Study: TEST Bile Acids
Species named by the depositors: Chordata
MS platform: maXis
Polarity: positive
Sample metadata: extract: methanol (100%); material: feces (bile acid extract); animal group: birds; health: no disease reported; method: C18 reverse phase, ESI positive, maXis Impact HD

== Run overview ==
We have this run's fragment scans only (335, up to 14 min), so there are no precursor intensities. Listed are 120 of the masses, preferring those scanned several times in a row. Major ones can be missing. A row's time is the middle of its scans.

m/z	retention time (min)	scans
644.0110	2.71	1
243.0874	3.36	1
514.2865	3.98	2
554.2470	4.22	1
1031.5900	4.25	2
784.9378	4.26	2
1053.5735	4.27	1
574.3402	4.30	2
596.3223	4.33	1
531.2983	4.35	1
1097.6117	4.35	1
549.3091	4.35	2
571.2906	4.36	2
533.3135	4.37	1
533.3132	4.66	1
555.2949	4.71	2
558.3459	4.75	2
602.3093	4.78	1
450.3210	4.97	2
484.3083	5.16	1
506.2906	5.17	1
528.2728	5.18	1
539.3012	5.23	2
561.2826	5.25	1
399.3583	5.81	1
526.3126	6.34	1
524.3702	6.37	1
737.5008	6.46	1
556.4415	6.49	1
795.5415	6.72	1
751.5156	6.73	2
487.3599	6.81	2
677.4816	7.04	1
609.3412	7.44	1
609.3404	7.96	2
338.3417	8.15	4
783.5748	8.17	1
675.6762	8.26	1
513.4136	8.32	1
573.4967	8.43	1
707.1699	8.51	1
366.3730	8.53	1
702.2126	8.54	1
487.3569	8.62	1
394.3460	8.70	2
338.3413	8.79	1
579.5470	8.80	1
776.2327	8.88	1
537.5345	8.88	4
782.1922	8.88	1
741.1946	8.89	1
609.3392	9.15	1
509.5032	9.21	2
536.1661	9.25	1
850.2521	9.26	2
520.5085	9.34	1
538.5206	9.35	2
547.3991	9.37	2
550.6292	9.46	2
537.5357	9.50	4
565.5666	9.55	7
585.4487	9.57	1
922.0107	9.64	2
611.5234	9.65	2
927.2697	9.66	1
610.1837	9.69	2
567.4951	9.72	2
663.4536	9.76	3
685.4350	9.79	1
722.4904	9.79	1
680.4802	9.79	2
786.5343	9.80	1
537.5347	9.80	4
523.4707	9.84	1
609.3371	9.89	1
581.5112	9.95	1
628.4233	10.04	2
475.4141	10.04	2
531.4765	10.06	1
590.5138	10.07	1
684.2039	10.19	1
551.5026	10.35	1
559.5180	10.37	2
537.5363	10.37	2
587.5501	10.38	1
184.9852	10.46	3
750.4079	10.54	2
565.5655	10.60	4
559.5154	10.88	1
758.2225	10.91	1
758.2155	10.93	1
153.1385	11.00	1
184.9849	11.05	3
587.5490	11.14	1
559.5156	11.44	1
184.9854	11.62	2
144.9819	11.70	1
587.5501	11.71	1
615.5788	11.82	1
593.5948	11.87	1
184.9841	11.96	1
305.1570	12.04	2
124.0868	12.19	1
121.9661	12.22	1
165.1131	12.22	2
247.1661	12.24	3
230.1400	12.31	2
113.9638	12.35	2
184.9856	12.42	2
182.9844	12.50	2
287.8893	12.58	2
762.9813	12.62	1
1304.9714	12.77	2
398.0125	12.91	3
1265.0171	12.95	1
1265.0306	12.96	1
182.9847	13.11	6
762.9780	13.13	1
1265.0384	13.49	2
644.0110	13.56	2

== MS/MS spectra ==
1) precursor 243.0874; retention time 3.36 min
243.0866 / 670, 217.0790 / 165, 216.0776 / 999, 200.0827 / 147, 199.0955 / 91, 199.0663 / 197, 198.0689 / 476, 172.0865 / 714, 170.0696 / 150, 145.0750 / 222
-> Level 2: lumichrome | C12H10N4O2 | [M+H]+ | Cc1cc2nc3[nH]c(=O)[nH]c(=O)c3nc2cc1C. (Organoheterocyclic compounds / Pteridines and derivatives).
Peak assignments:
  m/z 243.0866 C12H11N4O2+ (precursor)
  m/z 172.0865 C10H10N3+ (C2HNO2 lost)
  m/z 145.0750 C9H9N2+ (C3H2N2O2 lost)

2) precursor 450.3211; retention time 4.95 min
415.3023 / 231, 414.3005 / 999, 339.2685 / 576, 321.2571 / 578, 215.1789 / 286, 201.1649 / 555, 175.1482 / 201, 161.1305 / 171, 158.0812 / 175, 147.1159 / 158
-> [M+H]+ of C26H43NO5, probably Glycoursodeoxycholic acid, CC(CCC(=O)NCC(=O)O)C1CCC2C3C(O)CC4CC(O)CCC4(C)C3CCC12C. Likely class: Steroids and steroid derivatives.
Peak assignments:
  m/z 414.3005 C26H40NO3+ (2 H2O lost)
  m/z 339.2685 C24H35O+
  m/z 321.2571 C24H33+
  m/z 215.1789 C16H23+
  m/z 175.1482 C13H19+
  m/z 158.0812 C7H12NO3+ (piece *C(C)CCC(=O)NCC(=O)O)
  m/z 147.1159 C11H15+
Ranked candidates for C26H43NO5 [M+H]+:
  Glycoursodeoxycholic acid, CC(CCC(=O)NCC(=O)O)C1CCC2C3C(O)CC4CC(O)CCC4(C)C3CCC12C, p=0.83
  glycodeoxycholic acid, CC(CCC(=O)NCC(=O)O)C1CCC2C3CCC4CC(O)CCC4(C)C3CC(O)C12C, p=0.03
  other, p=0.14

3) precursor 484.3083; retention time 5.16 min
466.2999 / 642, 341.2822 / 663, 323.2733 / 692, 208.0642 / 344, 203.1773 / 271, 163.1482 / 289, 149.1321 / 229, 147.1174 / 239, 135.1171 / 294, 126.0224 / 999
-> [M+H]+, C26H45NO5S, CC(CCC(=O)NCCS(=O)(=O)O)C1CCC2C3CCC4CC(O)CCC4(C)C3CCC12C, Taurolithocholic acid [level 2] Alternative with the same formula: CC(CCC(=O)NCCS(=O)(=O)O)C1CCC2C3CCC4CCCCC4(C)C3CC(O)C12C. (Steroids and steroid derivatives).
Peak assignments:
  m/z 323.2733 C24H35+
  m/z 208.0642 C7H14NO4S+
  m/z 163.1482 C12H19+
  m/z 149.1321 C11H17+
  m/z 147.1174 C11H15+
  m/z 135.1171 C10H15+
  m/z 126.0224 C2H8NO3S+

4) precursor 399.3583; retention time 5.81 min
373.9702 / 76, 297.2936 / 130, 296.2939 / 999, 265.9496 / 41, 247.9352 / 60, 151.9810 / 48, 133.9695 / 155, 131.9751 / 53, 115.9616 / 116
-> [M+H]+ of C23H46N2O3; probably pendecamaine, CCCCCCCCCCCCCCCC(=O)NCCC[N+](C)(C)CC(=O)[O-] or a near isomer. Likely class: Carboxylic acids and derivatives.
Peak assignments:
  m/z 296.2939 C19H38NO+

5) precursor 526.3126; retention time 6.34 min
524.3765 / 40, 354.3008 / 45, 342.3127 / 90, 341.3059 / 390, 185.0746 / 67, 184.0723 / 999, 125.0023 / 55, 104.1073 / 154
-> A weak lead: LPS 18:0, C24H48NO9P, [M+H]+.
Peak assignments:
  m/z 354.3008 C21H40NO3+
  m/z 184.0723 C5H15NO4P+
  m/z 104.1073 C5H14NO+

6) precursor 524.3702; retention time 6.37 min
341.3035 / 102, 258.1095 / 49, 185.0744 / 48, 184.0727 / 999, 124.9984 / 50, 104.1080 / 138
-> LPC 18:0, C26H54NO7P, [M+H]+; lysophosphatidylcholine by its class-specific fragments.
Peak assignments:
  m/z 258.1095 C8H21NO6P+
  m/z 184.0727 C5H15NO4P+

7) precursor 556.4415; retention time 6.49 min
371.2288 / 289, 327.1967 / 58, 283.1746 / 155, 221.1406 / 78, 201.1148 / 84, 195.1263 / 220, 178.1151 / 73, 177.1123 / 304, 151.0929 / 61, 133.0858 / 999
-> Tentatively Octaethylene glycol monododecyl ether, CCCCCCCCCCCCOCCOCCOCCOCCOCCOCCOCCOCCO or a related isomer (C28H58O9, [M+NH4]+). Likely class: Organooxygen compounds.
Peak assignments:
  m/z 283.1746 C12H27O7+
  m/z 177.1123 C8H17O4+
  m/z 133.0858 C6H13O3+

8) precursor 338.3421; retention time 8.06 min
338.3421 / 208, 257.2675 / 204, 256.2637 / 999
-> [M+H]+ of C22H43NO; probably N-cyclohexylhexadecanamide, CCCCCCCCCCCCCCCC(=O)NC1CCCCC1 or a near isomer. Likely class: Fatty Acyls.
Peak assignments:
  m/z 338.3421 C22H44NO+ (precursor)
  m/z 256.2637 C16H34NO+ (C6H10 lost)

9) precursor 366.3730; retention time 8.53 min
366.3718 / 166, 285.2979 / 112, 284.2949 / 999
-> [M+H]+ of C24H47NO; probably N-cyclohexyloctadecanamide, CCCCCCCCCCCCCCCCCC(=O)NC1CCCCC1 or a near isomer. Likely class: Fatty Acyls.
Peak assignments:
  m/z 366.3718 C24H48NO+ (precursor)
  m/z 284.2949 C18H38NO+ (C6H10 lost)

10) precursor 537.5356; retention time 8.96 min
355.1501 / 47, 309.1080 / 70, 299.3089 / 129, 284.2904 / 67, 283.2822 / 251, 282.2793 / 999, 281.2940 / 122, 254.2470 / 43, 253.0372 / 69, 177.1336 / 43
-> C34H69N2O2+; most likely C34H68N2O2 as [M+H]+. No structure assigned. This scan alone may not settle the call.
Peak assignments:
  m/z 282.2793 C18H36NO+
  m/z 281.2940 C18H37N2+
  m/z 254.2470 C16H32NO+
Ranked candidates for C34H68N2O2 [M+H]+:
  N-[2-(hexadecanoylamino)ethyl]hexadecanamide, CCCCCCCCCCCCCCCC(=O)NCCNC(=O)CCCCCCCCCCCCCCC, p=0.41
  2-hexyl-N-[2-(2-hexyldecanoylamino)ethyl]decanamide, CCCCCCCCC(CCCCCC)C(=O)NCCNC(=O)C(CCCCCC)CCCCCCCC, p=0.04
  other, p=0.55

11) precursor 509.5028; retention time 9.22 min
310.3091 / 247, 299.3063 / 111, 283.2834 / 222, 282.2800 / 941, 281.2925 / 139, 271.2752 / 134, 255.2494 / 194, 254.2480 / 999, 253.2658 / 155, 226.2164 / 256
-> Tentatively N-[2-(tetradecanoylamino)ethyl]hexadecanamide, CCCCCCCCCCCCCCCC(=O)NCCNC(=O)CCCCCCCCCCCCC or a related isomer (C32H64N2O2, [M+H]+).

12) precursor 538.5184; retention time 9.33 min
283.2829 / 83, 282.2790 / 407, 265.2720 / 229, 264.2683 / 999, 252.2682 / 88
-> [M+H]+ of Cer 18:1;O2/16:0, C34H67NO3 (rule-based lipid annotation).
Peak assignments:
  m/z 282.2790 C18H36NO+
  m/z 264.2683 C18H34N+
  m/z 252.2682 C17H34N+

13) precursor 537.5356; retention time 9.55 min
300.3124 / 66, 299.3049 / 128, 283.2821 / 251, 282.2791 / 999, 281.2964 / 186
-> C34H69N2O2+; most likely C34H68N2O2 as [M+H]+. No structure assigned. This scan alone may not settle the call.
Peak assignments:
  m/z 299.3049 C18H39N2O+
  m/z 282.2791 C18H36NO+
Ranked candidates for C34H68N2O2 [M+H]+:
  N-[2-(hexadecanoylamino)ethyl]hexadecanamide, CCCCCCCCCCCCCCCC(=O)NCCNC(=O)CCCCCCCCCCCCCCC, p=0.36
  other, p=0.64

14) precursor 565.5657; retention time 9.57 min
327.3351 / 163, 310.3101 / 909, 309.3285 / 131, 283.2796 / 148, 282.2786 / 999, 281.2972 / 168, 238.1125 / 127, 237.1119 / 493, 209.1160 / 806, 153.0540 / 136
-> [M+H]+ of C36H72N2O2; probably N-[2-(hexadecanoylamino)ethyl]octadecanamide, CCCCCCCCCCCCCCCCCC(=O)NCCNC(=O)CCCCCCCCCCCCCCC or a near isomer.

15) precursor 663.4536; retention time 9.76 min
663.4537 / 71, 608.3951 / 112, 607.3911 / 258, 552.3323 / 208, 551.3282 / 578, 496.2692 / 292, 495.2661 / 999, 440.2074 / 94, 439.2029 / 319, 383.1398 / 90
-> Putatively Tris(2,4-di-tert-butylphenyl)phosphate (C42H63O4P, [M+H]+): CC(C)(C)c1ccc(OP(=O)(Oc2ccc(C(C)(C)C)cc2C(C)(C)C)Oc2ccc(C(C)(C)C)cc2C(C)(C)C)c(C(C)(C)C)c1. Compound class: Organic acids and derivatives > Organic phosphoric acids and derivatives.
Peak assignments:
  m/z 663.4537 C42H64O4P+ (precursor)
  m/z 607.3911 C38H56O4P+ (C4H8 lost)
  m/z 551.3282 C34H48O4P+
  m/z 495.2661 C30H40O4P+
  m/z 439.2029 C26H32O4P+
  m/z 383.1398 C22H24O4P+

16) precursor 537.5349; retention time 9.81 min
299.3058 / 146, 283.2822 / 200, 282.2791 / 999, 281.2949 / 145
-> Tentatively N-[2-(hexadecanoylamino)ethyl]hexadecanamide, CCCCCCCCCCCCCCCC(=O)NCCNC(=O)CCCCCCCCCCCCCCC or a related isomer (C34H68N2O2, [M+H]+). Likely class: Fatty Acyls.
Peak assignments:
  m/z 299.3058 C18H39N2O+
  m/z 282.2791 C18H36NO+
  m/z 281.2949 C18H37N2+

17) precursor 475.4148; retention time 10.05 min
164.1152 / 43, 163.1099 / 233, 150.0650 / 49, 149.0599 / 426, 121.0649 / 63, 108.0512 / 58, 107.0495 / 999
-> Tentatively octadecyl 3-(3-tert-butyl-4-hydroxyphenyl)propanoate, CCCCCCCCCCCCCCCCCCOC(=O)CCc1ccc(O)c(C(C)(C)C)c1 or a related isomer (C31H54O3, [M+H]+). Likely class: Fatty Acyls.
Peak assignments:
  m/z 149.0599 C9H9O2+
  m/z 121.0649 C8H9O+
  m/z 107.0495 C7H7O+

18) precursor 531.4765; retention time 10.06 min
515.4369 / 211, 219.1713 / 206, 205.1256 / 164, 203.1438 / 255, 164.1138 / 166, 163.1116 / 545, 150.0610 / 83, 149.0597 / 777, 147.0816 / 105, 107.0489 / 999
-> [M+H]+ of C35H62O3; probably Irganox 1076, CCCCCCCCCCCCCCCCCCOC(=O)CCc1cc(C(C)(C)C)c(O)c(C(C)(C)C)c1 or a near isomer. Likely class: Fatty Acyls.
Peak assignments:
  m/z 203.1438 C14H19O+
  m/z 163.1116 C11H15O+
  m/z 149.0597 C9H9O2+
  m/z 107.0489 C7H7O+

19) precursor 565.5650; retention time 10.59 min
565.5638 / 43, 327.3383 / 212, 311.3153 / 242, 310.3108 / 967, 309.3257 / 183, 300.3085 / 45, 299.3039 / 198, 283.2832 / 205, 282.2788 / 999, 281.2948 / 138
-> [M+H]+ of C36H72N2O2; probably N-[2-(hexadecanoylamino)ethyl]octadecanamide, CCCCCCCCCCCCCCCCCC(=O)NCCNC(=O)CCCCCCCCCCCCCCC or a near isomer. Likely class: Fatty Acyls.
Peak assignments:
  m/z 565.5638 C36H73N2O2+ (precursor)
  m/z 310.3108 C20H40NO+
  m/z 309.3257 C20H41N2+
  m/z 282.2788 C18H36NO+
  m/z 281.2948 C18H37N2+

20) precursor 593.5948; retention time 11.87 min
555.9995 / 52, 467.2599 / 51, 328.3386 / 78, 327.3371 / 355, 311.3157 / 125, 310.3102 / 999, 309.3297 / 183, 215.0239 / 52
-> [M+H]+ of C38H76N2O2; probably CCCCCCCCCCCCCCCCCC(=O)NCCNC(=O)CCCCCCCCCCCCCCCCC or a near isomer. Likely class: Fatty Acyls.
Peak assignments:
  m/z 327.3371 C20H43N2O+
  m/z 310.3102 C20H40NO+

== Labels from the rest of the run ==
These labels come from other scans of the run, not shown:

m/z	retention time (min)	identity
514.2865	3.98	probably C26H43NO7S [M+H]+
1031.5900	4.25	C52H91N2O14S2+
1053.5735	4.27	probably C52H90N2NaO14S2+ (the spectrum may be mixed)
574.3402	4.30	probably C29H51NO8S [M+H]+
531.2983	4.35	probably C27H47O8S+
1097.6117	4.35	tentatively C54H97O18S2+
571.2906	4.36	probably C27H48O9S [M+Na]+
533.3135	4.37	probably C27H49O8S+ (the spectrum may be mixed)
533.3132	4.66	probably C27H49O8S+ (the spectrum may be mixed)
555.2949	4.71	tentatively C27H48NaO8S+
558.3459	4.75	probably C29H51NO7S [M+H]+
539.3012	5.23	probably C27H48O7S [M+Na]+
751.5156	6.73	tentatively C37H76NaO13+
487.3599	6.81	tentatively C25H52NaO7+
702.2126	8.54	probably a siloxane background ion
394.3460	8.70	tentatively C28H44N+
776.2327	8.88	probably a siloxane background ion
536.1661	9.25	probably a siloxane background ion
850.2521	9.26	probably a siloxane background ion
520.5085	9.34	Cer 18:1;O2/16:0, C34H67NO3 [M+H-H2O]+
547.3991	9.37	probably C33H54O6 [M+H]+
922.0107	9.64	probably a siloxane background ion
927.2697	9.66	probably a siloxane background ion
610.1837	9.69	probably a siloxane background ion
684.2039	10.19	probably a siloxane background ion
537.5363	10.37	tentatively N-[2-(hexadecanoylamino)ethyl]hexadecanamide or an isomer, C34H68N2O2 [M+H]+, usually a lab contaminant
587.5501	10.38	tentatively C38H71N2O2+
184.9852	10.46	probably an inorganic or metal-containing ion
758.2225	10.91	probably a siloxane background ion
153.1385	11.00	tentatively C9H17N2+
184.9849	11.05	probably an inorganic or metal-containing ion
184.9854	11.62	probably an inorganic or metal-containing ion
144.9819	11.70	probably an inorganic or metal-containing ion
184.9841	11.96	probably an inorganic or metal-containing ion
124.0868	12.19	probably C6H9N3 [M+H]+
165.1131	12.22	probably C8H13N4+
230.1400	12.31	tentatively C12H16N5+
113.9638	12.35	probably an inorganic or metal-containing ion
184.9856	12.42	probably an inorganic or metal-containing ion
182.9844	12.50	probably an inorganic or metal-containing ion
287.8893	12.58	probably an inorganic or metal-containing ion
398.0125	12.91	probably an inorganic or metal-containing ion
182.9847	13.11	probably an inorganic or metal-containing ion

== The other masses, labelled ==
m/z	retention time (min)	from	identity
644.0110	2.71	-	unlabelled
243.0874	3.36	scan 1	putatively lumichrome, C12H10N4O2 [M+H]+
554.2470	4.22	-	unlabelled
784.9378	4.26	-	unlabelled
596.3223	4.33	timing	probably [M+Na]+ of the molecule that gives 574.3402 (C29H51NO8S)
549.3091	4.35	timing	probably [M+H]+ of the molecule that gives 571.2906 (C27H48O9S)
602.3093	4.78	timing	probably [M+2Na-H]+ of the molecule that gives 558.3459 (C29H51NO7S)
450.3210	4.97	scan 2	likely Glycoursodeoxycholic acid, C26H43NO5 [M+H]+
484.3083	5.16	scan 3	putatively Taurolithocholic acid or an isomer, C26H45NO5S [M+H]+
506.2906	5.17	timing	probably [M+Na]+ of the molecule that gives 484.3083 (putatively Taurolithocholic acid or an isomer)
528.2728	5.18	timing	probably [M+2Na-H]+ of the molecule that gives 484.3083 (putatively Taurolithocholic acid or an isomer)
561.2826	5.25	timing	probably [M+2Na-H]+ of the molecule that gives 539.3012 (C27H48O7S)
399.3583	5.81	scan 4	likely pendecamaine or an isomer, C23H46N2O3 [M+H]+, usually a lab contaminant
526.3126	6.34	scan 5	tentatively LPS 18:0, C24H48NO9P [M+H]+
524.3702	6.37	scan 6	LPC 18:0, C26H54NO7P [M+H]+
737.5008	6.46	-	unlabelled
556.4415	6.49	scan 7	tentatively Octaethylene glycol monododecyl ether or an isomer, C28H58O9 [M+NH4]+, usually a lab contaminant
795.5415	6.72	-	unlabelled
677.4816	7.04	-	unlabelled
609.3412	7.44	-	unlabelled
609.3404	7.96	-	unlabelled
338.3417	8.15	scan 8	likely N-cyclohexylhexadecanamide or an isomer, C22H43NO [M+H]+, usually a lab contaminant
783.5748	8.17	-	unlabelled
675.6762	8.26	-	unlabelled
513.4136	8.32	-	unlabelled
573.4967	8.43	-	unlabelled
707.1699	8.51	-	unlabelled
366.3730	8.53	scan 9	likely N-cyclohexyloctadecanamide or an isomer, C24H47NO [M+H]+, usually a lab contaminant
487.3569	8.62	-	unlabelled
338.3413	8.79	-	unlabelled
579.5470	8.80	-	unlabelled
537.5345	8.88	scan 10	probably C34H68N2O2 [M+H]+
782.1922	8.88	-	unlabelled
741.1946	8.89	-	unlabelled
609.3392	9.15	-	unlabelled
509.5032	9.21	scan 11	tentatively N-[2-(tetradecanoylamino)ethyl]hexadecanamide or an isomer, C32H64N2O2 [M+H]+, usually a lab contaminant
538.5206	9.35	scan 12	Cer 18:1;O2/16:0, C34H67NO3 [M+H]+
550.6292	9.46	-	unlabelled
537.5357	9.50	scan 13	probably C34H68N2O2 [M+H]+
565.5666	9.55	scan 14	likely N-[2-(hexadecanoylamino)ethyl]octadecanamide or an isomer, C36H72N2O2 [M+H]+, usually a lab contaminant
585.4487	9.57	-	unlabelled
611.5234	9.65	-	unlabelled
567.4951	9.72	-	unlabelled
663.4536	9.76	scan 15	putatively Tris(2,4-di-tert-butylphenyl)phosphate, C42H63O4P [M+H]+, usually a lab contaminant
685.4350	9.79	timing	probably [M+Na]+ of the molecule that gives 663.4536 (putatively Tris(2,4-di-tert-butylphenyl)phosphate), usually a lab contaminant
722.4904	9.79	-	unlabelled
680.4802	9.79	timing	probably [M+NH4]+ of the molecule that gives 663.4536 (putatively Tris(2,4-di-tert-butylphenyl)phosphate), usually a lab contaminant
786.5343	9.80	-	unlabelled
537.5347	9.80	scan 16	tentatively N-[2-(hexadecanoylamino)ethyl]hexadecanamide or an isomer, C34H68N2O2 [M+H]+, usually a lab contaminant
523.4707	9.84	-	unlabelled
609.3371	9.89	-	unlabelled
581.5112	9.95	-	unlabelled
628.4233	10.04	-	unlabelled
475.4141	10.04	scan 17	tentatively octadecyl 3-(3-tert-butyl-4-hydroxyphenyl)propanoate or an isomer, C31H54O3 [M+H]+, usually a lab contaminant
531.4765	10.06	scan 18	likely Irganox 1076 or an isomer, C35H62O3 [M+H]+, usually a lab contaminant
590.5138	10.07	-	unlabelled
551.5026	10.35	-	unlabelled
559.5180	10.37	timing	probably [M+Na]+ of the molecule that gives 537.5363 (tentatively N-[2-(hexadecanoylamino)ethyl]hexadecanamide or an isomer), usually a lab contaminant
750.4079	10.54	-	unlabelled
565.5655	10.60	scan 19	likely N-[2-(hexadecanoylamino)ethyl]octadecanamide or an isomer, C36H72N2O2 [M+H]+, usually a lab contaminant
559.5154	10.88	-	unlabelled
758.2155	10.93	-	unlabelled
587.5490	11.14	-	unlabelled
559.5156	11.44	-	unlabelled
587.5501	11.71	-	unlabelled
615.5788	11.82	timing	probably [M+Na]+ of the molecule that gives 593.5948 (C38H76N2O2), usually a lab contaminant
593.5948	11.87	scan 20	likely CCCCCCCCCCCCCCCCCC(=O)NCCNC(=O)CCCCCCCCCCCCCCCCC or an isomer, C38H76N2O2 [M+H]+, usually a lab contaminant
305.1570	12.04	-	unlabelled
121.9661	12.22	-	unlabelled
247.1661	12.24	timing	probably [2M+H]+ of the molecule that gives 124.0868 (C6H9N3)
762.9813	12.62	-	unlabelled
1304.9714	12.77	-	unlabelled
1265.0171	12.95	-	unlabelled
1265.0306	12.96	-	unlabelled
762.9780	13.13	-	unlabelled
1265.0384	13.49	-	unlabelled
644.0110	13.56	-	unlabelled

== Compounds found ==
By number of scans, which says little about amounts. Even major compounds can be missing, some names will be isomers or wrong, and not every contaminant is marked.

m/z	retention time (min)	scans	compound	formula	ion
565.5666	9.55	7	likely N-[2-(hexadecanoylamino)ethyl]octadecanamide or an isomer, usually a lab contaminant	C36H72N2O2	[M+H]+
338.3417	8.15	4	likely N-cyclohexylhexadecanamide or an isomer, usually a lab contaminant	C22H43NO	[M+H]+
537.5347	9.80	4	tentatively N-[2-(hexadecanoylamino)ethyl]hexadecanamide or an isomer, usually a lab contaminant	C34H68N2O2	[M+H]+
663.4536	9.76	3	putatively Tris(2,4-di-tert-butylphenyl)phosphate, usually a lab contaminant	C42H63O4P	[M+H]+
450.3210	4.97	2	likely Glycoursodeoxycholic acid	C26H43NO5	[M+H]+
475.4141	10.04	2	tentatively octadecyl 3-(3-tert-butyl-4-hydroxyphenyl)propanoate or an isomer, usually a lab contaminant	C31H54O3	[M+H]+
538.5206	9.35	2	Cer 18:1;O2/16:0	C34H67NO3	[M+H]+
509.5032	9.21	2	tentatively N-[2-(tetradecanoylamino)ethyl]hexadecanamide or an isomer, usually a lab contaminant	C32H64N2O2	[M+H]+
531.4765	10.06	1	likely Irganox 1076 or an isomer, usually a lab contaminant	C35H62O3	[M+H]+
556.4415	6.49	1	tentatively Octaethylene glycol monododecyl ether or an isomer, usually a lab contaminant	C28H58O9	[M+NH4]+
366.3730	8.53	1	likely N-cyclohexyloctadecanamide or an isomer, usually a lab contaminant	C24H47NO	[M+H]+
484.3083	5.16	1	putatively Taurolithocholic acid or an isomer	C26H45NO5S	[M+H]+
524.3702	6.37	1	LPC 18:0	C26H54NO7P	[M+H]+
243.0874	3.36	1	putatively lumichrome	C12H10N4O2	[M+H]+
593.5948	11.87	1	likely CCCCCCCCCCCCCCCCCC(=O)NCCNC(=O)CCCCCCCCCCCCCCCCC or an isomer, usually a lab contaminant	C38H76N2O2	[M+H]+
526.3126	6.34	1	tentatively LPS 18:0	C24H48NO9P	[M+H]+
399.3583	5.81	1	likely pendecamaine or an isomer, usually a lab contaminant	C23H46N2O3	[M+H]+